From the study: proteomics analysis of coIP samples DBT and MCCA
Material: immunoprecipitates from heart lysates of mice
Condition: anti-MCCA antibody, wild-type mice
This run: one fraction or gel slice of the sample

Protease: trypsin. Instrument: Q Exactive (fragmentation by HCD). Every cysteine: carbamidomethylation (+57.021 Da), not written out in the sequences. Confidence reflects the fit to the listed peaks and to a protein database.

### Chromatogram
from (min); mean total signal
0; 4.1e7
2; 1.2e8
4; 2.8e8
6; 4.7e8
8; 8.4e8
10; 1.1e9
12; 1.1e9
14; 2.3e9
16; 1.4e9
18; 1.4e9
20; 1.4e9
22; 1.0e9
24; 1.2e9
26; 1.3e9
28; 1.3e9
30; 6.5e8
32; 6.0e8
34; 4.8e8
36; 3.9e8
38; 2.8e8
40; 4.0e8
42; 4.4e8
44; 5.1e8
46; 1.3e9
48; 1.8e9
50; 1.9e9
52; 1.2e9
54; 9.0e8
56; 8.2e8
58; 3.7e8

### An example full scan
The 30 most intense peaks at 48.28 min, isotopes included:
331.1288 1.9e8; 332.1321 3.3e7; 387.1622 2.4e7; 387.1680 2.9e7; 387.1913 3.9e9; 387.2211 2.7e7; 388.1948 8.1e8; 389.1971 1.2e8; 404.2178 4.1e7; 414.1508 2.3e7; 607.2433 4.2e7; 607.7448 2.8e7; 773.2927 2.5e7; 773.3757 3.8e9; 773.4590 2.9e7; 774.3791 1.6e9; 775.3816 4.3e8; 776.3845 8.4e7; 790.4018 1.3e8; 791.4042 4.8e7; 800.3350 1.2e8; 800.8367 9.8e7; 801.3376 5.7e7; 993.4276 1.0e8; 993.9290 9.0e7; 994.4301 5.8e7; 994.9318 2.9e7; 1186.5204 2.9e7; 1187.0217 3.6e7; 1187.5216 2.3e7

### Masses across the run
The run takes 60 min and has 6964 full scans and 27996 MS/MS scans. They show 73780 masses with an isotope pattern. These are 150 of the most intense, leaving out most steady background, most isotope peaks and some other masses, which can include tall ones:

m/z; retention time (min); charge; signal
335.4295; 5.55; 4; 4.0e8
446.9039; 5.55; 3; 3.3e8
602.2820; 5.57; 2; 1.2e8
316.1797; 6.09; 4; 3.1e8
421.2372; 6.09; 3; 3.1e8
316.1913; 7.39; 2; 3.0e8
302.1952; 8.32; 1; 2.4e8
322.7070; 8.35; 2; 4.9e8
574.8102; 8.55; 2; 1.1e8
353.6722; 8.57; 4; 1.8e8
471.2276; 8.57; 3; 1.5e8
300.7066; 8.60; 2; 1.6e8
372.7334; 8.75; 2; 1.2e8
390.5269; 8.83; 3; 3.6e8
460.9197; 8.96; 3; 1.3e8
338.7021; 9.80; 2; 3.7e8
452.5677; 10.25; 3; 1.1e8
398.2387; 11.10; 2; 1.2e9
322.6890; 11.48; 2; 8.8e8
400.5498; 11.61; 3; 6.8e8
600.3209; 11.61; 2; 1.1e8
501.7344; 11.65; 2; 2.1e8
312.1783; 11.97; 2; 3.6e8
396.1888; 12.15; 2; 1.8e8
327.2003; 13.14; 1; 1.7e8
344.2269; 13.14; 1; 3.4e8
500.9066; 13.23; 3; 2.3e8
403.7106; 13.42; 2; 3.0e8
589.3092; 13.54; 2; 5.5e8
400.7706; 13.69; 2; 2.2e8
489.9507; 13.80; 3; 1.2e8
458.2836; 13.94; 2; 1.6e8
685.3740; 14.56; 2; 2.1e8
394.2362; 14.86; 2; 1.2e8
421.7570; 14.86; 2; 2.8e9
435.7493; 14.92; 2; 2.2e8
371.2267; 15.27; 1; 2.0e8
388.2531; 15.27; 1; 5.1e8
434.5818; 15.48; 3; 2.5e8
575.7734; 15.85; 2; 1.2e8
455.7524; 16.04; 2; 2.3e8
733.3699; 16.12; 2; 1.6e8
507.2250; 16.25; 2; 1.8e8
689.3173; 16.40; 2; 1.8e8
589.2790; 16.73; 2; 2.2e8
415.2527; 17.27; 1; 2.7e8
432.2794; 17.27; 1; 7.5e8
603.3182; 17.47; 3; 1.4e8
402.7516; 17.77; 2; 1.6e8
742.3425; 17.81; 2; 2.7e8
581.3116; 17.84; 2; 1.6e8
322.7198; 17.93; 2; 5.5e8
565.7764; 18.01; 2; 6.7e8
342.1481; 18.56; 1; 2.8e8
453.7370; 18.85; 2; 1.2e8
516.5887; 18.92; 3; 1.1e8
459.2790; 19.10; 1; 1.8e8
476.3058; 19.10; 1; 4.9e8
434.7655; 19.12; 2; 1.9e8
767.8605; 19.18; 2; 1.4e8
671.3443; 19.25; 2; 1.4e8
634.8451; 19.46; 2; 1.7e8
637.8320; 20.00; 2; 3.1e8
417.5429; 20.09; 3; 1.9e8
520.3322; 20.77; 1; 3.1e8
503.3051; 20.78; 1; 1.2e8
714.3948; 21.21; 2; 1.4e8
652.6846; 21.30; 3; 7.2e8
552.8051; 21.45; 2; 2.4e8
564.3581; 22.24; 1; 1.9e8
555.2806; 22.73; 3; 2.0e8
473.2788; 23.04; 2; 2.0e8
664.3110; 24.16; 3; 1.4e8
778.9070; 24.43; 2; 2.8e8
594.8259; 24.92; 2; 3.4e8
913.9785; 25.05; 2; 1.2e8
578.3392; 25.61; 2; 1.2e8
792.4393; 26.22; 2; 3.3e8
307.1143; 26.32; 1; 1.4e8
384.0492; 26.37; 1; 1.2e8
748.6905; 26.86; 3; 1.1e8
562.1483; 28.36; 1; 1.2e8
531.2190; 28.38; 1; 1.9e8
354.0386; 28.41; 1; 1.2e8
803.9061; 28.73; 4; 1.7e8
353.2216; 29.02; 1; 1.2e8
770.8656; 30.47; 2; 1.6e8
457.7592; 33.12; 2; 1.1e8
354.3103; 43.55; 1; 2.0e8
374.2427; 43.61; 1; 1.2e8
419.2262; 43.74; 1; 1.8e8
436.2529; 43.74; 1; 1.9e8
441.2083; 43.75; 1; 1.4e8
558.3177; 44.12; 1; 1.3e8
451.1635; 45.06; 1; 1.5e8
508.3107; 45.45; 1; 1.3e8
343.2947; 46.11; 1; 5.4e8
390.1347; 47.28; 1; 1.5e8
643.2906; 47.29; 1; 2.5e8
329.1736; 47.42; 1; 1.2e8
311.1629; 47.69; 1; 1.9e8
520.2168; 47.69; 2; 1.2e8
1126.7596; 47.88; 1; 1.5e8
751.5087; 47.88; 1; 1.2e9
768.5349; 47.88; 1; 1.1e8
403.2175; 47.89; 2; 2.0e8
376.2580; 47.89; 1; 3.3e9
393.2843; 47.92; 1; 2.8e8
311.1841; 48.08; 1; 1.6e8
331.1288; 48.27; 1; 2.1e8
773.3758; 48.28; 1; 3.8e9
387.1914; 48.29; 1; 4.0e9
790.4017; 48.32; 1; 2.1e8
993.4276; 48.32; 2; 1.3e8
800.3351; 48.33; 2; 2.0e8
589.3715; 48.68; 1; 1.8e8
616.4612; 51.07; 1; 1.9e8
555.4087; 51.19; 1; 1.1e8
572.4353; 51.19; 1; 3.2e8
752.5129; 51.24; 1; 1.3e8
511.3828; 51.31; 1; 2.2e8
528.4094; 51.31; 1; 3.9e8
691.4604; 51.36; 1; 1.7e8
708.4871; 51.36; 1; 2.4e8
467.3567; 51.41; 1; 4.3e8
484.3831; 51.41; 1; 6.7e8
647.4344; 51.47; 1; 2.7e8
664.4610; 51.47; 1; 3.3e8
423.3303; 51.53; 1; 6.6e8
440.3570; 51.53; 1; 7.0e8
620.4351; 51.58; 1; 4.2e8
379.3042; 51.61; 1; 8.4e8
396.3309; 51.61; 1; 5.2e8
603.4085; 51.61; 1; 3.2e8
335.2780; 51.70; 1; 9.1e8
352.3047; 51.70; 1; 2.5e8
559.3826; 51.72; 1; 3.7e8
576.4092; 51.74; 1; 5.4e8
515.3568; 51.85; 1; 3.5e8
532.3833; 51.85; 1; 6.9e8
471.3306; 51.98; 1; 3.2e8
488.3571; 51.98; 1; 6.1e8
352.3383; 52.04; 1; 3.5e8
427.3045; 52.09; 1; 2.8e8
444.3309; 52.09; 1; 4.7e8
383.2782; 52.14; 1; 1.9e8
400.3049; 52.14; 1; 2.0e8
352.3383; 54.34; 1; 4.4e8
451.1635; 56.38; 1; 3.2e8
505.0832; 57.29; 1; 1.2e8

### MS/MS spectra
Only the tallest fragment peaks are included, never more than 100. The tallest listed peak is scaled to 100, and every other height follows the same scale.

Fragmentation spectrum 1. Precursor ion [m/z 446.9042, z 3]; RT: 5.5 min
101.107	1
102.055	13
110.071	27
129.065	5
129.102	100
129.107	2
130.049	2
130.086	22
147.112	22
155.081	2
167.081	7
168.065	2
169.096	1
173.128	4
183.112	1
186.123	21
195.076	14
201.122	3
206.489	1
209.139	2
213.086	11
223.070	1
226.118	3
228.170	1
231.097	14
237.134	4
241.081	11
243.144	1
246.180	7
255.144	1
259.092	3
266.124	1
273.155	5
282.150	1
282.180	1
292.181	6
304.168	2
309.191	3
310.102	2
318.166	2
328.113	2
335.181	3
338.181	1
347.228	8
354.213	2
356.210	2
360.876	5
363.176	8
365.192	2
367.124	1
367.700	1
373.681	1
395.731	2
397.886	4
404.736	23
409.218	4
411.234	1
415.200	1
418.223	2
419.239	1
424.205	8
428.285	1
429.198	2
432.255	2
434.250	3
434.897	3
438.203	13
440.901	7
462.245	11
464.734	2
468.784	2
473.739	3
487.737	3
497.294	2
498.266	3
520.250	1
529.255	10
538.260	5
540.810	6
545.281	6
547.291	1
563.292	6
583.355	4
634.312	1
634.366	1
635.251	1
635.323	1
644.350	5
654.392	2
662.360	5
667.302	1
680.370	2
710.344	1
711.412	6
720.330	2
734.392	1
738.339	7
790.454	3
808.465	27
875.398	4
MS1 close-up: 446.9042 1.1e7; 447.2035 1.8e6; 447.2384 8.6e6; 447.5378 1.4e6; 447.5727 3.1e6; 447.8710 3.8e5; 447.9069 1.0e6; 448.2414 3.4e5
Possible identities:
1. EESGKPGAHVTVK (near certain)
Peak identities: 129.102 = y1-18, 808.465 = y8, 110.071 = Imm-H, 404.736 = y8^2+, 147.112 = y1, 130.086 = y1-17, 186.123 = internal GK, 231.097 = a2, 438.203 = b9-18^2+, 102.055 = a1, 462.245 = internal PGAHV, 241.081 = b2-18, 347.228 = y3, 363.176 = internal PGAH, 440.901 = parent-18^3+, 246.180 = y2, 738.339 = b8-18, 711.412 = y7, 563.292 = internal PGAHVT, 292.181 = y5^2+, 540.810 = y11^2+, 129.065 = internal GA, 273.155 = internal SGK, 360.876 = y11^3+, 538.260 = b11-18^2+, 409.218 = internal AHVT, 875.398 = b9-18, 173.128 = internal VT-28, 237.134 = internal HV, 583.355 = y5, 487.737 = b10-18^2+, 201.122 = internal VT, 259.092 = b2, 790.454 = y8-18, 226.118 = internal PGA, 468.784 = y9^2+, 328.113 = b3-18, 356.210 = y7^2+, 155.081 = internal PG, 654.392 = y6, 354.213 = internal KPGA, 395.731 = y8-18^2+, 209.139 = internal HV-28, 497.294 = y10^2+, 365.192 = internal GAHV, 255.144 = internal SGK-18, 667.302 = b7-18, 183.112 = internal VT-18, 338.181 = internal HVT, 266.124 = b5^2+, 428.285 = y4-18, 228.170 = y2-18, 101.107 = Imm-K

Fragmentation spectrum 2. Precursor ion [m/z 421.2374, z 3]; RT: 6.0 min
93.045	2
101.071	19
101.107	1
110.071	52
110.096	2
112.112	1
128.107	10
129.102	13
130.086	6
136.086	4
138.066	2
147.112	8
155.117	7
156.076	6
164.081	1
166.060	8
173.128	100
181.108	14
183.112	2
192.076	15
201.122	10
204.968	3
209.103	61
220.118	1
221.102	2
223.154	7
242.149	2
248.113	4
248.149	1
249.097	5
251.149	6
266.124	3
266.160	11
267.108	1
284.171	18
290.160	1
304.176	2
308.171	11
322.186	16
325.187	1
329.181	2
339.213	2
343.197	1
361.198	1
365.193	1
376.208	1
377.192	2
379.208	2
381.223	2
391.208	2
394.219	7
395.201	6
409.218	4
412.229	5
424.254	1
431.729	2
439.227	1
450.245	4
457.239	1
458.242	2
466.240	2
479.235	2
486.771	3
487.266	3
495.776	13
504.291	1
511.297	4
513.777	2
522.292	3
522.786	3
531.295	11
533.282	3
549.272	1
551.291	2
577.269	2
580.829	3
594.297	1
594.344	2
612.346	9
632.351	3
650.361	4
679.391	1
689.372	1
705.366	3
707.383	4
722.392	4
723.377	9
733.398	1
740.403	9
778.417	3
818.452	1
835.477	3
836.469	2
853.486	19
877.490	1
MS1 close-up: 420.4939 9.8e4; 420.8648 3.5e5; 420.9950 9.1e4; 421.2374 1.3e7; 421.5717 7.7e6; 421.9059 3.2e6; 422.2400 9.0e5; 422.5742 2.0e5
Possible identities:
1. TVAHIQTVQHK (near certain)
Peak identities: 173.128 = a2, 209.103 = internal AH, 110.071 = Imm-H, 101.071 = Imm-Q, 853.486 = y7, 284.171 = y2, 322.186 = internal AHI, 181.108 = internal AH-28, 129.102 = y1-18, 495.776 = y8^2+, 308.171 = internal VAH, 266.160 = y2-18, 531.295 = y9^2+, 201.122 = b2, 740.403 = y6, 723.377 = y6-17, 612.346 = y5, 147.112 = y1, 223.154 = internal HI-28, 394.219 = y3-18, 130.086 = y1-17, 395.201 = y3-17, 251.149 = internal HI, 412.229 = y3, 722.392 = y6-18, 409.218 = b4, 511.297 = y4, 450.245 = internal AHIQ, 650.361 = b6, 835.477 = y7-18, 632.351 = b6-18, 486.771 = y8-18^2+, 487.266 = y8-17^2+, 522.292 = y9-18^2+, 580.829 = y10^2+, 266.124 = internal QH, 522.786 = y9-17^2+, 381.223 = a4, 391.208 = b4-18, 242.149 = internal IQ, 329.181 = internal QTV, 466.240 = internal TVQH, 183.112 = b2-18, 379.208 = internal HIQ, 365.193 = internal VQH, 343.197 = internal IQT, 376.208 = b7^2+, 325.187 = internal IQT-18, 457.239 = internal QTVQ, 101.107 = Imm-K, 504.291 = b5-18, 733.398 = b7-18

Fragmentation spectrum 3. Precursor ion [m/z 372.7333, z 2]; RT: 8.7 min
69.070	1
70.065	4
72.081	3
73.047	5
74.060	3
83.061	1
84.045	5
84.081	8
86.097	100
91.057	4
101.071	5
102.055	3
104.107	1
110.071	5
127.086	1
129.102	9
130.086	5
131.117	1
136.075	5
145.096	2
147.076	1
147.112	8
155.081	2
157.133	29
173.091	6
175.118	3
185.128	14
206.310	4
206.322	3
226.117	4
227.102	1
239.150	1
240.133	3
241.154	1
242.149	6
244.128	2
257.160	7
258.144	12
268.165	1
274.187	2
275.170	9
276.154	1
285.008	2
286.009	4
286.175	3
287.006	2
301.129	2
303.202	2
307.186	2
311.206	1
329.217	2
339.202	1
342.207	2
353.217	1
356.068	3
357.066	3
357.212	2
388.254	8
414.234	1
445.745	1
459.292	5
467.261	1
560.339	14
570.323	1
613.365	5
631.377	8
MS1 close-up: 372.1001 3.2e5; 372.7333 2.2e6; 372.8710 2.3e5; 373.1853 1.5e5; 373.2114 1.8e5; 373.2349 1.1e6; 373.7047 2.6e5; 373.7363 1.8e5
Possible identities:
1. LATALQK (near certain)
Peak identities: 86.097 = Imm-L/I, 157.133 = a2, 185.128 = b2, 560.339 = y5, 258.144 = y2-17, 129.102 = y1-18, 275.170 = y2, 147.112 = y1, 388.254 = y3, 84.081 = Imm-K-17, 631.377 = y6, 257.160 = y2-18, 242.149 = internal LQ, 173.091 = internal AT, 459.292 = y4, 84.045 = Imm-Q-17, 130.086 = y1-17, 101.071 = Imm-Q, 613.365 = y6-18, 226.117 = internal ATA-18, 286.175 = b3, 74.060 = Imm-T, 145.096 = internal AT-28, 329.217 = a4, 357.212 = b4, 244.128 = internal ATA, 307.186 = y6-18^2+, 155.081 = internal AT-18, 339.202 = b4-18, 414.234 = internal TALQ, 268.165 = b3-18

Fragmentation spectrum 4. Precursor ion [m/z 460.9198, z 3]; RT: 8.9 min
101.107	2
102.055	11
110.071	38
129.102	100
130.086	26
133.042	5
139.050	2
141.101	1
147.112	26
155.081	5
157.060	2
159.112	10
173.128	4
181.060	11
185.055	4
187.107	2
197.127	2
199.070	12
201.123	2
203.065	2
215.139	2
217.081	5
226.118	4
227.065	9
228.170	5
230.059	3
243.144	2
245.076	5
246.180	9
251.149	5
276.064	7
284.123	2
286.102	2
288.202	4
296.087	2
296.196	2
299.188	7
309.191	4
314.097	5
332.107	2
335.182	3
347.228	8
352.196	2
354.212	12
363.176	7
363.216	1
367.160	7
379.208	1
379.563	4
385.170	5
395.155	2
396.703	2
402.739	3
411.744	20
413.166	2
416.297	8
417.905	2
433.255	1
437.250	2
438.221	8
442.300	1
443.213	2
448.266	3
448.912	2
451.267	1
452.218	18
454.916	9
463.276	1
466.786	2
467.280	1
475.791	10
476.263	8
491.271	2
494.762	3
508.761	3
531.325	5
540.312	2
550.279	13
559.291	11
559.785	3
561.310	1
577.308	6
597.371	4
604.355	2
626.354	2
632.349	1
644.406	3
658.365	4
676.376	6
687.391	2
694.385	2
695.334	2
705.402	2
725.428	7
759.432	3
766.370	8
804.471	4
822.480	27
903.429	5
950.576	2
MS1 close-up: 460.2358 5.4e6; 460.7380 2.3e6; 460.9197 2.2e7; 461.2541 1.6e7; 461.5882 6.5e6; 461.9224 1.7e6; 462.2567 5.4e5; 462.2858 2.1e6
Possible identities:
1. EDSVKPGAHLTVK (near certain)
Peak identities: 129.102 = y1-18, 110.071 = Imm-H, 822.480 = y8, 147.112 = y1, 130.086 = y1-17, 411.744 = y8^2+, 452.218 = b9-18^2+, 354.212 = y7-18^2+, 102.055 = a1, 159.112 = internal SV-28, 475.791 = y9^2+, 454.916 = parent-18^3+, 227.065 = b2-18, 246.180 = y2, 766.370 = b8-18, 476.263 = internal PGAHL, 347.228 = y3, 725.428 = y7, 363.176 = internal PGAH, 299.188 = y5^2+, 577.308 = internal PGAHLT, 217.081 = a2, 903.429 = b9-18, 314.097 = b3-18, 228.170 = y2-18, 245.076 = b2, 155.081 = internal PG, 251.149 = internal HL, 804.471 = y8-18, 597.371 = y5, 226.118 = internal PGA, 185.055 = internal DS-18, 173.128 = internal TV-28, 379.563 = y11^3+, 508.761 = b10-18^2+, 402.739 = y8-18^2+, 201.123 = internal TV, 466.786 = y9-18^2+, 413.166 = b4-18, 197.127 = internal LT-18, 332.107 = b3, 695.334 = b7-18, 626.354 = y12^2+, 417.905 = y12^3+, 950.576 = y9, 352.196 = internal HLT, 215.139 = internal LT, 101.107 = Imm-K, 203.065 = internal DS, 187.107 = internal SV, 363.216 = y7^2+, 451.267 = internal HLTV, 442.300 = y4-18, 467.280 = y9-17^2+, 379.208 = internal GAHL

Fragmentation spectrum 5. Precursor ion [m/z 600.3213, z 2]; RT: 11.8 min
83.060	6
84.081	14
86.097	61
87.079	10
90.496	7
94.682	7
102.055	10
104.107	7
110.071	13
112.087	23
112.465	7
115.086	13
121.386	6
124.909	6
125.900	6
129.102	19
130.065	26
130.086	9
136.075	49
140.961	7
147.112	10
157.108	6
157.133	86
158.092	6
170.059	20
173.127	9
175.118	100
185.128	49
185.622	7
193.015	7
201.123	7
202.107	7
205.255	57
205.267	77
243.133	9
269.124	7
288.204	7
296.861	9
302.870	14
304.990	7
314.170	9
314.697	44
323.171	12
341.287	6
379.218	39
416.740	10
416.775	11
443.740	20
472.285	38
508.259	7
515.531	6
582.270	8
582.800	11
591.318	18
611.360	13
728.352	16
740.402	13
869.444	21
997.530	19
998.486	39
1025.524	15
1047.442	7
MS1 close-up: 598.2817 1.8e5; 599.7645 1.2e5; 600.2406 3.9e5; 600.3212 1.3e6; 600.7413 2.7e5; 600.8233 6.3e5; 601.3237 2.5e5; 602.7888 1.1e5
Possible identities:
1. ALEEERPSLR (near certain)
Peak identities: 175.118 = y1, 157.133 = a2, 86.097 = Imm-L/I, 185.128 = b2, 314.697 = y5^2+, 998.486 = y8-17, 379.218 = y6^2+, 472.285 = y4, 112.087 = Imm-R-17, 869.444 = y7-17, 443.740 = y7^2+, 997.530 = a9, 591.318 = parent-18^2+, 728.352 = b6, 1025.524 = b9, 611.360 = y5-17, 740.402 = y6-17, 102.055 = Imm-E, 243.133 = internal LE, 314.170 = b3, 173.127 = internal SL-28, 288.204 = y2, 201.123 = internal SL, 508.259 = y8^2+, 158.092 = y1-17, 157.108 = y1-18

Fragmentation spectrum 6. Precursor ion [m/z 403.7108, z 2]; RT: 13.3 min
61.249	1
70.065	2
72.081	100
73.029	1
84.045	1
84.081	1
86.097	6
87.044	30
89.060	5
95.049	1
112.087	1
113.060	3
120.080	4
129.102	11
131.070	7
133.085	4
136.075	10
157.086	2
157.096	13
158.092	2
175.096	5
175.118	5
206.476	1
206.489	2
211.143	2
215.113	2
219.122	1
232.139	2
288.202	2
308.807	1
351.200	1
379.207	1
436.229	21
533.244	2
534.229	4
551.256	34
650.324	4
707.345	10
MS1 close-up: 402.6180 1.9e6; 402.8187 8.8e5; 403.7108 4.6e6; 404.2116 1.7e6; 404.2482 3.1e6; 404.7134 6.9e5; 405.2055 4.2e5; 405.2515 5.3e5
Possible identities:
1. VGVN(deam)GFGR (near certain)
Peak identities: 72.081 = Imm-V, 551.256 = y5, 436.229 = y4, 157.096 = b2, 129.102 = a2, 707.345 = y7, 175.118 = y1, 534.229 = y5-17, 650.324 = y6, 120.080 = Imm-F, 215.113 = y2-17, 232.139 = y2, 158.092 = y1-17, 379.207 = y3, 112.087 = Imm-R-17

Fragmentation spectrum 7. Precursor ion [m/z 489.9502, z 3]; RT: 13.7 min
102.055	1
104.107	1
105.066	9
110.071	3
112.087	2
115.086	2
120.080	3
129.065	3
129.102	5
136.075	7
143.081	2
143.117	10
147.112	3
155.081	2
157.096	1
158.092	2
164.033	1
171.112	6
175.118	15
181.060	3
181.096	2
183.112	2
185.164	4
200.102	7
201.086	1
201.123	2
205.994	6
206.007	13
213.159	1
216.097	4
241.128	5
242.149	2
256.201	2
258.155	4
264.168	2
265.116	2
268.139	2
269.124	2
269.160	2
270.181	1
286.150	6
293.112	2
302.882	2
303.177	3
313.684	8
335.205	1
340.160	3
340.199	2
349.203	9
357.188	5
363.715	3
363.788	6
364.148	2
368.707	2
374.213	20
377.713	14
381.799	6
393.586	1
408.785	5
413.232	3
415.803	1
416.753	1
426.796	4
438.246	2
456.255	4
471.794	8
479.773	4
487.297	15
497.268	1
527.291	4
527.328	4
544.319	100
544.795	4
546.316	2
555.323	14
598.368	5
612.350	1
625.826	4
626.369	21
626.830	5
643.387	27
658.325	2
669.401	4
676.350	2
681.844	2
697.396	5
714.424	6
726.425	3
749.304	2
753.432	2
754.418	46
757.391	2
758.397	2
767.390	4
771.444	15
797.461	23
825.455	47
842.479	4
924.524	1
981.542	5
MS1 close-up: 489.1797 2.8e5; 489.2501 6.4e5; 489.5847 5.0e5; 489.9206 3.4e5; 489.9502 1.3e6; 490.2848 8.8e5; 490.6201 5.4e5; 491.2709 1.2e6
Possible identities:
1. TRPTVAAGAVGLAQR (near certain)
Peak identities: 544.319 = y5, 825.455 = b9, 754.418 = b8, 643.387 = y6, 797.461 = a9, 374.213 = y3, 771.444 = y8, 487.297 = y4, 175.118 = y1, 555.323 = b5, 377.713 = b8^2+, 143.117 = internal VA-28, 349.203 = b7^2+, 313.684 = b6^2+, 200.102 = internal AQ, 286.150 = y2-17, 714.424 = y7, 171.112 = internal VA, 981.542 = b11, 357.188 = y3-17, 129.102 = internal VG-28, 241.128 = b2-17, 697.396 = b7, 258.155 = b2, 527.291 = y5-17, 527.328 = a5, 842.479 = y9, 669.401 = a7, 456.255 = b4, 726.425 = a8, 129.065 = internal AG, 303.177 = y2, 413.232 = b9^2+, 115.086 = internal AA-28, 158.092 = y1-17, 143.081 = internal AA, 269.160 = b5-18^2+, 183.112 = internal TV-18, 112.087 = Imm-R-17, 438.246 = b4-18, 201.123 = internal TV, 242.149 = internal VAA, 368.707 = b8-18^2+, 340.199 = b7-18^2+, 497.268 = internal PTVAAG, 924.524 = b10, 157.096 = internal VG, 270.181 = internal VGL

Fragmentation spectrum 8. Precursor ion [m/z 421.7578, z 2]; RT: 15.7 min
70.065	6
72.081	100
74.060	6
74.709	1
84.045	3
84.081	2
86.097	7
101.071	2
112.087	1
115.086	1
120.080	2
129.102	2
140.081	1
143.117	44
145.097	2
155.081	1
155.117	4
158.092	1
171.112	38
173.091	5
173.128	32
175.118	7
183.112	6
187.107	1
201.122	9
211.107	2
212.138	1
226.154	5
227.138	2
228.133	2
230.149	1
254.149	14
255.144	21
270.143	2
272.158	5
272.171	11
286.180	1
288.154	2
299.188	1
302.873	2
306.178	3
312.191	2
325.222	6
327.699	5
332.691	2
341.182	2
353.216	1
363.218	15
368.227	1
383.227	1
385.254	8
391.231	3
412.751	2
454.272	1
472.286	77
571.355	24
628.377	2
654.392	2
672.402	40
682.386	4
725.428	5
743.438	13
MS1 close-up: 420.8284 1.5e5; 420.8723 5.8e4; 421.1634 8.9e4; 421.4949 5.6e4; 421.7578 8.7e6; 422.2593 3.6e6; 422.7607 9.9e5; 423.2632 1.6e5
Possible identities:
1. VATVSLPR (near certain)
Peak identities: 72.081 = Imm-V, 472.286 = y4, 143.117 = a2, 672.402 = y6, 171.112 = b2, 173.128 = internal TV-28, 255.144 = y2-17, 363.218 = y7-18^2+, 254.149 = b3-18, 743.438 = y7, 272.171 = y2, 201.122 = internal TV, 385.254 = y3, 175.118 = y1, 86.097 = Imm-L/I, 74.060 = Imm-T, 183.112 = internal TV-18, 70.065 = Imm-P, 272.158 = b3, 327.699 = y6-18^2+, 173.091 = internal AT, 725.428 = y7-18, 288.154 = internal TVS, 145.097 = internal AT-28, 412.751 = parent-18^2+, 654.392 = y6-18, 228.133 = y4-17^2+, 270.143 = internal TVS-18, 368.227 = y3-17, 112.087 = Imm-R-17, 353.216 = b4-18, 286.180 = y5^2+, 187.107 = internal VS, 158.092 = y1-17, 155.081 = internal AT-18, 454.272 = y4-18

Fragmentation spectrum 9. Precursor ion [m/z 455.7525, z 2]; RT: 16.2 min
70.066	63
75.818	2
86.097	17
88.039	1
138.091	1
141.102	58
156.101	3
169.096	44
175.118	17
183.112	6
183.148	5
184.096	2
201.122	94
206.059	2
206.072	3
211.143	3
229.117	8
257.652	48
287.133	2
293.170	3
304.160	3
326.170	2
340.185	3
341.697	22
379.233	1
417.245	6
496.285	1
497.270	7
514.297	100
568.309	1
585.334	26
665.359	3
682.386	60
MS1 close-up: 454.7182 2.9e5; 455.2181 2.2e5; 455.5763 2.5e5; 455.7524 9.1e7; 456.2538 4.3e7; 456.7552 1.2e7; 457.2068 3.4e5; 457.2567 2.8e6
Possible identities:
1. DLPAPIER (near certain)
Peak identities: 514.297 = y4, 201.122 = a2, 70.066 = Imm-P, 682.386 = y6, 141.102 = internal PA-28, 257.652 = y4^2+, 169.096 = internal PA, 585.334 = y5, 341.697 = y6^2+, 86.097 = Imm-L/I, 175.118 = y1, 229.117 = b2, 497.270 = y4-17, 417.245 = y3, 183.148 = internal LP-28, 304.160 = y2, 293.170 = y5^2+, 211.143 = internal LP, 665.359 = y6-17, 340.185 = internal PIE, 326.170 = b3, 287.133 = y2-17, 496.285 = y4-18, 88.039 = a1, 568.309 = y5-17, 379.233 = internal LPAP

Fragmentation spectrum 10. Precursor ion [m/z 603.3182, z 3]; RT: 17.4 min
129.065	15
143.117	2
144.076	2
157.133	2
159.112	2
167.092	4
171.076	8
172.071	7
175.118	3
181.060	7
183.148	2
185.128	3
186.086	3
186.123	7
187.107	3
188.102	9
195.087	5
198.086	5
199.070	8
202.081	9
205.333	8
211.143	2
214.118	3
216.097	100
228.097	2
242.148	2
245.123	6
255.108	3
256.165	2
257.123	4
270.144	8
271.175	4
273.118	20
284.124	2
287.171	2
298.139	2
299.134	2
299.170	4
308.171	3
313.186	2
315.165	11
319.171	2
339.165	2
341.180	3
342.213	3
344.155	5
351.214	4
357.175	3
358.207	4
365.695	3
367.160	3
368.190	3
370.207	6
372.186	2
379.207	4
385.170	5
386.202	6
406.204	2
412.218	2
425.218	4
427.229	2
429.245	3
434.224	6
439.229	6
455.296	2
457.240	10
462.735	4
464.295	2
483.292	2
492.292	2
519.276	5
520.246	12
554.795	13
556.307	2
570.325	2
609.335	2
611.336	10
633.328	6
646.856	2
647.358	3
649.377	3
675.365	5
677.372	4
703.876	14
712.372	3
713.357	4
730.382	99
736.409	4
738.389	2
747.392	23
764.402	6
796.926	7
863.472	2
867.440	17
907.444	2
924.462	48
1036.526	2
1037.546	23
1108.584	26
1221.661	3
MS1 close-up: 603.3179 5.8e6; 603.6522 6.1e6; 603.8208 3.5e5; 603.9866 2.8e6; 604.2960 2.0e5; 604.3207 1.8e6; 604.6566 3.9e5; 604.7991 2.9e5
Possible identities:
1. TNVSGGAIALGHPLGGSGSR (near certain)
Peak identities: 216.097 = b2, 730.382 = y8, 924.462 = y10, 1108.584 = y12, 747.392 = y17^2+, 1037.546 = y11, 273.118 = internal SGGA, 867.440 = y9, 129.065 = internal GA, 703.876 = y16^2+, 554.795 = y12^2+, 520.246 = y6, 315.165 = b3, 611.336 = y13^2+, 188.102 = a2, 202.081 = internal SGG, 199.070 = b2-17, 796.926 = y18^2+, 186.123 = internal NV-28, 633.328 = y7, 245.123 = y2-17, 434.224 = y9^2+, 675.365 = y15^2+, 519.276 = y11^2+, 198.086 = b2-18, 385.170 = b4-17, 195.087 = internal GH, 425.218 = y9-18^2+, 379.207 = internal ALGH, 713.357 = y8-17, 462.735 = y10^2+, 167.092 = internal GH-28, 299.170 = internal GGAI, 1221.661 = y13, 308.171 = internal LGH, 187.107 = internal VS, 365.695 = y8^2+, 175.118 = y1, 712.372 = y8-18, 185.128 = internal AI, 186.086 = internal GGA, 647.358 = y14^2+ 13C, 214.118 = internal NV, 646.856 = y14^2+, 313.186 = internal GAIA, 298.139 = b3-17, 242.148 = internal GAI, 157.133 = internal AI-28, 412.218 = internal PLGGS, 287.171 = a3, 183.148 = internal PL-28, 907.444 = y10-17, 159.112 = internal VS-28, 406.204 = y4, 256.165 = internal AIA, 738.389 = y17-18^2+, 211.143 = internal PL, 319.171 = y3

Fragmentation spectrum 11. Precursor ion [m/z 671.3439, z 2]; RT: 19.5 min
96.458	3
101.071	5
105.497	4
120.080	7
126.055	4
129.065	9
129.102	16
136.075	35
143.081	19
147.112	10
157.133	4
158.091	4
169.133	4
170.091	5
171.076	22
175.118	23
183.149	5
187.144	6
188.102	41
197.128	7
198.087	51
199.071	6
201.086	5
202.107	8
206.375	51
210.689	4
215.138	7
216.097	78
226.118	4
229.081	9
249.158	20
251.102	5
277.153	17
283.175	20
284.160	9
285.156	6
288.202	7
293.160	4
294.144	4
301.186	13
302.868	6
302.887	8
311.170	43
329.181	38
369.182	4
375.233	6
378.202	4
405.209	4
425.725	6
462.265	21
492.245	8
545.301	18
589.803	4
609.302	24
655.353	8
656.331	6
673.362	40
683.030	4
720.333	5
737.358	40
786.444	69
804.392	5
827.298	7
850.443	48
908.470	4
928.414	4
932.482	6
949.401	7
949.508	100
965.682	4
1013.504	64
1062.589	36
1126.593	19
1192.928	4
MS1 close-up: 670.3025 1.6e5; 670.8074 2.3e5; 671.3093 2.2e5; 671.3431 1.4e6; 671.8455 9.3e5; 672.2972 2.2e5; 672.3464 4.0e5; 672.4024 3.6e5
Possible identities:
1. NTLYLQM(ox)SSLR (near certain)
Peak identities: 949.508 = y8-64, 216.097 = b2, 786.444 = y7-64, 1013.504 = y8, 198.087 = b2-18, 850.443 = y7, 311.170 = b3-18, 188.102 = a2, 737.358 = y6, 673.362 = y6-64, 329.181 = b3, 1062.589 = y9-64, 136.075 = Imm-Y, 609.302 = y5, 175.118 = y1, 462.265 = y4, 249.158 = internal LY-28, 1126.593 = y9, 545.301 = y5-64, 277.153 = internal LY, 301.186 = a3, 492.245 = b4, 197.128 = internal TL-18, 215.138 = internal TL, 288.202 = y2, 199.071 = b2-17, 187.144 = internal TL-28, 425.725 = y7^2+, 375.233 = y3, 720.333 = y6-17, 101.071 = Imm-Q, 158.091 = y1-17, 405.209 = internal YLQ, 369.182 = y6^2+, 378.202 = internal TLY

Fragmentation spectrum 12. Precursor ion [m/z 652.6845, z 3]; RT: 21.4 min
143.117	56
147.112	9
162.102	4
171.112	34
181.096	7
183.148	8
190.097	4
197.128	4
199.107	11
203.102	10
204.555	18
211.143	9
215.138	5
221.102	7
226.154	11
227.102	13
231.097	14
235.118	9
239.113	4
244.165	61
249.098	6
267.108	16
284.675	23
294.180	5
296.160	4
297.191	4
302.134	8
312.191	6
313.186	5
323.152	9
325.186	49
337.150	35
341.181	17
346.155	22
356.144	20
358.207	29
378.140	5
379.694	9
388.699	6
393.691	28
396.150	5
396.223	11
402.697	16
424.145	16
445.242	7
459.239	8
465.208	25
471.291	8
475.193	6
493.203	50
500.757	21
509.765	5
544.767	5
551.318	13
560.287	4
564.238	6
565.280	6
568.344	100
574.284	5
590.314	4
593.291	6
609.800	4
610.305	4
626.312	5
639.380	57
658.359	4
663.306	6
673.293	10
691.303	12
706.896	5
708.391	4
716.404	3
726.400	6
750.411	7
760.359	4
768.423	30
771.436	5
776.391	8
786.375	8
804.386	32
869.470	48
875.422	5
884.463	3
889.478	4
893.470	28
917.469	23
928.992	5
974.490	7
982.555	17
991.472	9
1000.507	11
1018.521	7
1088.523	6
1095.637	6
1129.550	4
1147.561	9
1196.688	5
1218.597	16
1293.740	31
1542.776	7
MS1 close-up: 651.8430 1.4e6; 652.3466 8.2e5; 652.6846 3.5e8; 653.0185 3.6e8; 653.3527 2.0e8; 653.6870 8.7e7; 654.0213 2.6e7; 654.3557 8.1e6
Possible identities:
1. VAPEEHPTLLTEAPLNPK (near certain)
Peak identities: 568.344 = y5, 244.165 = y2, 639.380 = y6, 143.117 = a2, 493.203 = internal PEEH, 325.186 = internal PLN, 869.470 = y8, 171.112 = b2, 1293.740 = y12, 768.423 = y7, 358.207 = y3, 893.470 = y16^2+, 465.208 = internal EHPT, 284.675 = y5^2+, 356.144 = internal PEE, 341.181 = y3-17, 982.555 = y9, 267.108 = internal EH, 231.097 = internal TE, 227.102 = internal PE, 551.318 = y5-17, 691.303 = internal PEEHPT, 226.154 = y2-18, 396.223 = internal APLN, 199.107 = internal PT, 203.102 = internal TE-28, 211.143 = internal PL, 235.118 = internal HP, 323.152 = b6-18^2+, 147.112 = y1, 302.134 = internal TEA, 471.291 = y4, 183.148 = internal PL-28, 974.490 = b9, 750.411 = y7-18, 181.096 = internal PT-18, 312.191 = internal PTL, 1095.637 = y10, 663.306 = b6, 249.098 = internal EH-18, 294.180 = internal PTL-18, 215.138 = internal TL, 378.140 = internal EEH-18, 928.992 = y17^2+, 396.150 = internal EEH, 1196.688 = y11, 706.896 = y13-18^2+, 239.113 = internal EH-28, 197.128 = internal TL-18, 760.359 = b7, 884.463 = y16-18^2+

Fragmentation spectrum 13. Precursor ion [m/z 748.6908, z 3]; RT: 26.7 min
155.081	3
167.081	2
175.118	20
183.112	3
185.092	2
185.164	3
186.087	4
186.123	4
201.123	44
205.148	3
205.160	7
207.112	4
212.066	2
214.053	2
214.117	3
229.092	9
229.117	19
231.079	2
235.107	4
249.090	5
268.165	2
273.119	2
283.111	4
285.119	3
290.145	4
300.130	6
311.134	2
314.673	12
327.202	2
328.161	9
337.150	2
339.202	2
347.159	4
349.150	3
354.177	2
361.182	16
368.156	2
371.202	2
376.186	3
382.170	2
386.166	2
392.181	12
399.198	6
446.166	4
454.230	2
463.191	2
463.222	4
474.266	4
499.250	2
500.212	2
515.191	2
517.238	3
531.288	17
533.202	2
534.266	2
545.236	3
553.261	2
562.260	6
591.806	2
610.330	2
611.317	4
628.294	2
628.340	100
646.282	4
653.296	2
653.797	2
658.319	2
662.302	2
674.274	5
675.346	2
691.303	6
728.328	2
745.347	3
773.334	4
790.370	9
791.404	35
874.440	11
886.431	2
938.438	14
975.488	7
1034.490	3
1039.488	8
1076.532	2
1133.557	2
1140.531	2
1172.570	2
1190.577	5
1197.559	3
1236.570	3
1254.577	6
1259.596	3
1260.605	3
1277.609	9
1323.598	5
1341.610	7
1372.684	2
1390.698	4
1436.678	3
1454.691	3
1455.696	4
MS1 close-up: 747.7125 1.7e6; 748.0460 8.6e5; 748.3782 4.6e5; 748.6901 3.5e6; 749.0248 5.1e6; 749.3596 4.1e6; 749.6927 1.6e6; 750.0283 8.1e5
Possible identities:
1. DLYANNVLSGGTTM(ox)YPGIADR (near certain)
Peak identities: 628.340 = y6, 201.123 = a2, 791.404 = y7, 175.118 = y1, 229.117 = b2, 531.288 = y5, 361.182 = y3, 938.438 = y8, 314.673 = y6^2+, 392.181 = b3, 874.440 = y8-64, 1277.609 = y13-64, 328.161 = internal NNV, 229.092 = internal NN, 790.370 = b7, 1039.488 = y9, 1341.610 = y13, 975.488 = y9-64, 562.260 = y10-17^2+, 1254.577 = y12, 399.198 = internal ANNV, 691.303 = b6, 300.130 = internal ANN, 249.090 = internal TM(ox), 674.274 = b6-17, 1323.598 = y13-18, 1190.577 = y12-64, 290.145 = y2, 463.222 = b4, 474.266 = y4, 186.123 = internal NV-28, 207.112 = internal YA-28, 235.107 = internal YA, 1390.698 = y14-64, 611.317 = y6-17, 186.087 = internal AN, 1455.696 = y14 13C, 1454.691 = y14, 155.081 = internal PG, 1436.678 = y14-18, 349.150 = internal YAN, 214.117 = internal NV, 1197.559 = y11, 1236.570 = y12-18, 1076.532 = y10-64, 610.330 = y6-18, 454.230 = internal PGIAD, 886.431 = b8-17, 268.165 = internal PGI, 231.079 = internal TM(ox)-18, 1133.557 = y11-64, 327.202 = internal NVL, 463.191 = internal YANN, 662.302 = y13-18^2+, 339.202 = internal PGIA, 1140.531 = y10, 273.119 = y2-17

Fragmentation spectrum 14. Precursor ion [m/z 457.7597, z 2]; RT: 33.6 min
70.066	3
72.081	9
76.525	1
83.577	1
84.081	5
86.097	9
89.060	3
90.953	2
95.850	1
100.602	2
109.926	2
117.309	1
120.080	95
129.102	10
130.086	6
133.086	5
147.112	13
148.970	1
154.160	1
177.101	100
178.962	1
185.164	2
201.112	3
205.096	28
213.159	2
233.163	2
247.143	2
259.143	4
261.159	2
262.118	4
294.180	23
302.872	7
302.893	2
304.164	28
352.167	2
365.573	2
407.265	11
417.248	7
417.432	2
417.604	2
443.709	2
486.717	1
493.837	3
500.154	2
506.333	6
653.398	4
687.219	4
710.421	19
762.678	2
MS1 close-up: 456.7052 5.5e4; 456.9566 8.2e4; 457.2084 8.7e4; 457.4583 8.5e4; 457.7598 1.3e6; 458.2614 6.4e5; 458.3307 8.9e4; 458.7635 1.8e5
Possible identities:
1. GFGFVLFK (near certain)
Peak identities: 177.101 = a2, 120.080 = Imm-F, 304.164 = internal GFV, 205.096 = b2, 294.180 = y2, 710.421 = y6, 147.112 = y1, 407.265 = y3, 129.102 = y1-18, 86.097 = Imm-L/I, 72.081 = Imm-V, 417.248 = internal GFVL, 130.086 = y1-17, 506.333 = y4, 84.081 = Imm-K-17, 653.398 = y5, 262.118 = b3, 261.159 = internal LF, 213.159 = internal VL, 247.143 = internal FV, 233.163 = internal LF-28, 352.167 = internal FGF, 185.164 = internal VL-28

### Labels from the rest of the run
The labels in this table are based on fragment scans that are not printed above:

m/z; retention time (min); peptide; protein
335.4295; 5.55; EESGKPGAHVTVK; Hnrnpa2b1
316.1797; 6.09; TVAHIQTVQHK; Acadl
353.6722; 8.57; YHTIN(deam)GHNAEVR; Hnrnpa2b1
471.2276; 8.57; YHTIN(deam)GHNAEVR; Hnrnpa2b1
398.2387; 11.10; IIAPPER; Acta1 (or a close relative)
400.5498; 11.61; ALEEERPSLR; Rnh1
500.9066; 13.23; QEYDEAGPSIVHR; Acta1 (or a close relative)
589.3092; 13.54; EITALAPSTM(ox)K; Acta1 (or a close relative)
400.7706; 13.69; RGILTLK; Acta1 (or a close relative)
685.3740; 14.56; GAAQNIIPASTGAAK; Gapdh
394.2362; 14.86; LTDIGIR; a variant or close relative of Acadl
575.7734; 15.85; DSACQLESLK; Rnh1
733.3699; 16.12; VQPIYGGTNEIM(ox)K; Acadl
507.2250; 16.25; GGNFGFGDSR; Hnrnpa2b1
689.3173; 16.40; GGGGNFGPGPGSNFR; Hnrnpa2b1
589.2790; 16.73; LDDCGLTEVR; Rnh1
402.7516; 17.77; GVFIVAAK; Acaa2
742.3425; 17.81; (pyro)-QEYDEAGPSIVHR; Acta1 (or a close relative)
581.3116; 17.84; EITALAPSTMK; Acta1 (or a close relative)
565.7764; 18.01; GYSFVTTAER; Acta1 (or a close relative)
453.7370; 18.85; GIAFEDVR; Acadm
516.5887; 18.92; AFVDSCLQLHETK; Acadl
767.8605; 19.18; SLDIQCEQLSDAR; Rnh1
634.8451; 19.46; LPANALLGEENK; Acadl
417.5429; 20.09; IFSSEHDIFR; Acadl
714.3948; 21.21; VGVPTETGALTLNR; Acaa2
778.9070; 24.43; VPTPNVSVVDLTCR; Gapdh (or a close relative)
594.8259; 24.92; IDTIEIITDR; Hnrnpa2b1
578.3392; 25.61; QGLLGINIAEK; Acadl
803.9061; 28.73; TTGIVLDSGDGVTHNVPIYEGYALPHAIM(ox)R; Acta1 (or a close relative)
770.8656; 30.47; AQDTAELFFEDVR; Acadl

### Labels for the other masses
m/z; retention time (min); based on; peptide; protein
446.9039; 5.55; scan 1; EESGKPGAHVTVK; Hnrnpa2b1
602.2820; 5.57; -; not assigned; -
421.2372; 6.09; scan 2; TVAHIQTVQHK; Acadl
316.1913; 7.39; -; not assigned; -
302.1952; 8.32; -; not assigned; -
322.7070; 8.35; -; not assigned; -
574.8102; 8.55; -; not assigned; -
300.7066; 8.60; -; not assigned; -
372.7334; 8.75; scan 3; LATALQK; Tpm1 (or a close relative)
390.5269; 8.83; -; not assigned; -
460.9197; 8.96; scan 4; EDSVKPGAHLTVK; Hnrnpa3
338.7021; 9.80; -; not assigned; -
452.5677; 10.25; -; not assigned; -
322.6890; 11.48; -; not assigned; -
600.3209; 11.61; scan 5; ALEEERPSLR; Rnh1
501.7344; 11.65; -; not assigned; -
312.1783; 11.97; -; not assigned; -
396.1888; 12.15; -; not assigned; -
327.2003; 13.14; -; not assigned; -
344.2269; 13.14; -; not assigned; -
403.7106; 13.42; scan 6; VGVN(deam)GFGR; Gapdh
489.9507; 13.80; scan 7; TRPTVAAGAVGLAQR; Acadm
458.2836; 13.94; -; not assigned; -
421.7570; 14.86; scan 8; VATVSLPR; Trypsin (P00761) of Sus scrofa, a contaminant
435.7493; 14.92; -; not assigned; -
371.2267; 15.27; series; probably a PEG-type polymer or detergent, one of a series with steps of C2H4O; -
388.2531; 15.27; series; probably a PEG-type polymer or detergent, one of a series with steps of C2H4O; -
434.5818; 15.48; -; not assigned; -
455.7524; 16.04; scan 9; DLPAPIER; Ighg2a (or a close relative)
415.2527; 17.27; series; probably a PEG-type polymer or detergent, one of a series with steps of C2H4O; -
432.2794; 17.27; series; probably a PEG-type polymer or detergent, one of a series with steps of C2H4O; -
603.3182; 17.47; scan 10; TNVSGGAIALGHPLGGSGSR; Acaa2
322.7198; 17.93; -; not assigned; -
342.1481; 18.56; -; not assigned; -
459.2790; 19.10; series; probably a PEG-type polymer or detergent, one of a series with steps of C2H4O; -
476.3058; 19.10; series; probably a PEG-type polymer or detergent, one of a series with steps of C2H4O; -
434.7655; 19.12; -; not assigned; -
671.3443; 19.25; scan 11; NTLYLQM(ox)SSLR; Ig heavy chain V region 5-76 (P18529)
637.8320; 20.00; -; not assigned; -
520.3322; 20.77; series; probably a PEG-type polymer or detergent, one of a series with steps of C2H4O; -
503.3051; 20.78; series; probably a PEG-type polymer or detergent, one of a series with steps of C2H4O; -
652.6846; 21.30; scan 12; VAPEEHPTLLTEAPLNPK; Acta1 (or a close relative)
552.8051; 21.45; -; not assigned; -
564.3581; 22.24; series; probably a PEG-type polymer or detergent, one of a series with steps of C2H4O; -
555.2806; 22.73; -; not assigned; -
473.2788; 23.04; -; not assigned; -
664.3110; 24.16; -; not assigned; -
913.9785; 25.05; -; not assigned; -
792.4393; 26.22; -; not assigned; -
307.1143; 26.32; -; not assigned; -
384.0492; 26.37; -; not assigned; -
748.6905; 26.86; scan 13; DLYANNVLSGGTTM(ox)YPGIADR; Acta2 (or a close relative)
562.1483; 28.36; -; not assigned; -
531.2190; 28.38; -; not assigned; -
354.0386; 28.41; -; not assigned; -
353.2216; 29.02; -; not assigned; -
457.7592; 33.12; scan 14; GFGFVLFK; Hnrnpd (or a close relative)
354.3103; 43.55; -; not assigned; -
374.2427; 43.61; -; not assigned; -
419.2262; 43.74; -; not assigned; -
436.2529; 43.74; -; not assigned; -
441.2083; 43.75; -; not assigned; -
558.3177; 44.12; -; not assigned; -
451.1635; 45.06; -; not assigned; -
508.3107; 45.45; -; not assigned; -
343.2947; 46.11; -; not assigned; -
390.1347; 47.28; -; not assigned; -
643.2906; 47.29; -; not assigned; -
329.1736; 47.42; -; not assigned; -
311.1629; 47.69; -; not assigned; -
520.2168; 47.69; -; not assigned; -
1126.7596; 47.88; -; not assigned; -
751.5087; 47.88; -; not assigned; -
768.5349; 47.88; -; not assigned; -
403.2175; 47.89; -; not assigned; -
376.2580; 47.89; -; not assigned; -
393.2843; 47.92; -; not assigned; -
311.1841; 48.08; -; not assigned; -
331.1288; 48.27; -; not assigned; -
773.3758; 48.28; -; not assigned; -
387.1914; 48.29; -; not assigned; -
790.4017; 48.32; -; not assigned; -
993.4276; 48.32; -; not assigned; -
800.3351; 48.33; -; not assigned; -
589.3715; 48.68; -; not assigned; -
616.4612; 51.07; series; probably a PEG-type polymer or detergent, one of a series with steps of C2H4O; -
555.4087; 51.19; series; probably a PEG-type polymer or detergent, one of a series with steps of C2H4O; -
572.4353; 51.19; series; probably a PEG-type polymer or detergent, one of a series with steps of C2H4O; -
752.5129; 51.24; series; probably a PEG-type polymer or detergent, one of a series with steps of C2H4O; -
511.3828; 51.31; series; probably a PEG-type polymer or detergent, one of a series with steps of C2H4O; -
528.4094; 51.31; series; probably a PEG-type polymer or detergent, one of a series with steps of C2H4O; -
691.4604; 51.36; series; probably a PEG-type polymer or detergent, one of a series with steps of C2H4O; -
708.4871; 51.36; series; probably a PEG-type polymer or detergent, one of a series with steps of C2H4O; -
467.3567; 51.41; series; probably a PEG-type polymer or detergent, one of a series with steps of C2H4O; -
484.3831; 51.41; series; probably a PEG-type polymer or detergent, one of a series with steps of C2H4O; -
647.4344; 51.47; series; probably a PEG-type polymer or detergent, one of a series with steps of C2H4O; -
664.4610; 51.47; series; probably a PEG-type polymer or detergent, one of a series with steps of C2H4O; -
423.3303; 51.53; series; probably a PEG-type polymer or detergent, one of a series with steps of C2H4O; -
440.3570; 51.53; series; probably a PEG-type polymer or detergent, one of a series with steps of C2H4O; -
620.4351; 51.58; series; probably a PEG-type polymer or detergent, one of a series with steps of C2H4O; -
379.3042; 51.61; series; probably a PEG-type polymer or detergent, one of a series with steps of C2H4O; -
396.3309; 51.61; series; probably a PEG-type polymer or detergent, one of a series with steps of C2H4O; -
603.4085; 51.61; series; probably a PEG-type polymer or detergent, one of a series with steps of C2H4O; -
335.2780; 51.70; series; probably a PEG-type polymer or detergent, one of a series with steps of C2H4O; -
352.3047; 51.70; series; probably a PEG-type polymer or detergent, one of a series with steps of C2H4O; -
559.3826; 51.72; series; probably a PEG-type polymer or detergent, one of a series with steps of C2H4O; -
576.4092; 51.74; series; probably a PEG-type polymer or detergent, one of a series with steps of C2H4O; -
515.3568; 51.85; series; probably a PEG-type polymer or detergent, one of a series with steps of C2H4O; -
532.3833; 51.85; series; probably a PEG-type polymer or detergent, one of a series with steps of C2H4O; -
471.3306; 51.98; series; probably a PEG-type polymer or detergent, one of a series with steps of C2H4O; -
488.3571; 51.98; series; probably a PEG-type polymer or detergent, one of a series with steps of C2H4O; -
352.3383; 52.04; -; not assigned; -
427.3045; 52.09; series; probably a PEG-type polymer or detergent, one of a series with steps of C2H4O; -
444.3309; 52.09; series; probably a PEG-type polymer or detergent, one of a series with steps of C2H4O; -
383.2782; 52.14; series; probably a PEG-type polymer or detergent, one of a series with steps of C2H4O; -
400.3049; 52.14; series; probably a PEG-type polymer or detergent, one of a series with steps of C2H4O; -
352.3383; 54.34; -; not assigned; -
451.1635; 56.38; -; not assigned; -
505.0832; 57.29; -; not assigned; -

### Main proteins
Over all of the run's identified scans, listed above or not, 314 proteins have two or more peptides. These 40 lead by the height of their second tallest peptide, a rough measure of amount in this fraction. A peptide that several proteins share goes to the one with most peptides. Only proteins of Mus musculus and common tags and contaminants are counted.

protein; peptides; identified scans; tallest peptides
Actin, alpha skeletal muscle (Acta1, P68134); 27; 197; 1.2e9 7.2e8 6.7e8
Heterogeneous nuclear ribonucleoproteins A2/B1 (Hnrnpa2b1, O88569); 31; 185; 4.0e8 3.4e8 1.8e8
Glyceraldehyde-3-phosphate dehydrogenase (Gapdh, P16858); 28; 142; 3.7e8 3.0e8 2.8e8
Ribonuclease inhibitor (Rnh1, Q91VI7); 10; 62; 6.8e8 2.3e8 2.2e8
Immunoglobulin heavy constant gamma 2A (Ighg2a, P01865) (or a close relative); 12; 90; 2.3e8 2.0e8 9.7e7
Long-chain specific acyl-CoA dehydrogenase, mitochondrial (Acadl, P51174); 27; 195; 3.1e8 1.9e8 1.7e8
3-ketoacyl-CoA thiolase, mitochondrial (Acaa2, Q8BWT1); 31; 111; 1.6e8 1.4e8 1.4e8
Medium-chain specific acyl-CoA dehydrogenase, mitochondrial (Acadm, P45952); 21; 88; 1.2e8 1.2e8 8.5e7
Heterogeneous nuclear ribonucleoprotein D0 (Hnrnpd, Q60668); 24; 66; 1.1e8 1.1e8 9.2e7
Tropomyosin alpha-1 chain (Tpm1, P58771); 42; 115; 1.2e8 9.4e7 6.5e7
Heterogeneous nuclear ribonucleoprotein A3 (Hnrnpa3, Q8BG05); 29; 102; 1.4e8 9.1e7 7.8e7
Isocitrate dehydrogenase [NADP], mitochondrial (Idh2, P54071); 26; 81; 8.5e7 7.2e7 6.7e7
Trifunctional enzyme subunit beta, mitochondrial (Hadhb, Q99JY0); 29; 67; 9.6e7 7.2e7 5.0e7
ADP/ATP translocase 1 (Slc25a4, P48962); 23; 46; 1.0e8 6.6e7 5.8e7
Cytochrome b-c1 complex subunit 2, mitochondrial (Uqcrc2, Q9DB77); 21; 85; 8.9e7 5.9e7 5.7e7
Keratin, type II cytoskeletal 1 (KRT1, P04264, Homo sapiens), a common contaminant; 47; 109; 6.8e7 5.6e7 5.3e7
Keratin, type I cytoskeletal 10 (KRT10, P13645, Homo sapiens), a common contaminant; 35; 80; 8.7e7 5.5e7 5.2e7
Electron transfer flavoprotein subunit alpha, mitochondrial (Etfa, Q99LC5); 20; 48; 7.7e7 5.4e7 5.0e7
Heterogeneous nuclear ribonucleoprotein H3 (Hnrnph3, D3Z3N4); 11; 27; 5.9e7 5.3e7 3.5e7
Actin, aortic smooth muscle (Acta2, P62737) (or a close relative); 2; 22; 1.1e8 4.7e7
Elongation factor Tu, mitochondrial (Tufm, Q8BFR5); 28; 68; 7.0e7 4.5e7 3.1e7
Isocitrate dehydrogenase [NAD] subunit, mitochondrial (Idh3b, Q91VA7); 22; 52; 6.4e7 3.9e7 3.6e7
Heterogeneous nuclear ribonucleoproteins C1/C2 (Hnrnpc, Q9Z204); 18; 35; 4.0e7 3.7e7 2.0e7
Acetyl-CoA acetyltransferase, mitochondrial (Acat1, Q8QZT1); 21; 51; 4.2e7 3.2e7 3.2e7
Heterogeneous nuclear ribonucleoprotein A/B (Hnrnpab, Q99020); 17; 50; 7.3e7 3.2e7 3.2e7
Actin, cytoplasmic 1 (Actb, P60710); 8; 18; 4.3e7 3.2e7 1.4e7
Succinate--CoA ligase [ADP-forming] subunit beta, mitochondrial (Sucla2, Q9Z2I9); 26; 38; 2.7e7 2.7e7 2.3e7
Cytochrome b-c1 complex subunit 1, mitochondrial (Uqcrc1, Q9CZ13); 17; 32; 2.9e7 2.7e7 1.9e7
Keratin, type II cytoskeletal 2 epidermal (KRT2, P35908, Homo sapiens), a common contaminant; 30; 49; 3.4e7 2.4e7 2.4e7
IgE L chain kappa (A0A0D5ZY64); 7; 21; 4.4e7 2.3e7 2.3e7
Heterogeneous nuclear ribonucleoprotein A1 (Hnrnpa1, P49312); 15; 38; 2.9e7 2.2e7 2.1e7
Pyruvate dehydrogenase E1 component subunit beta, mitochondrial (Pdhb, Q9D051); 13; 32; 2.4e7 2.2e7 1.5e7
Troponin T, cardiac muscle (Tnnt2, P50752); 13; 27; 2.6e7 2.2e7 1.9e7
L-lactate dehydrogenase B chain (Ldhb, P16125); 15; 22; 2.9e7 2.2e7 1.6e7
Keratin, type I cytoskeletal 9 (KRT9, P35527, Homo sapiens), a common contaminant; 26; 42; 3.4e7 1.9e7 1.6e7
ATP synthase F(1) complex subunit gamma, mitochondrial (Atp5f1c, Q91VR2); 9; 22; 2.3e7 1.8e7 1.7e7
Pyruvate dehydrogenase E1 component subunit alpha, somatic form, mitochondrial (Pdha1, P35486); 18; 30; 1.8e7 1.7e7 1.3e7
Myozenin-2 (Myoz2, Q9JJW5); 14; 25; 2.6e7 1.7e7 1.6e7
Ighg protein (Ighg, Q8R3H6); 5; 8; 2.7e7 1.7e7 1.6e6
Isocitrate dehydrogenase [NAD] subunit alpha, mitochondrial (Idh3a, Q9D6R2); 11; 16; 1.7e7 1.5e7 1.2e7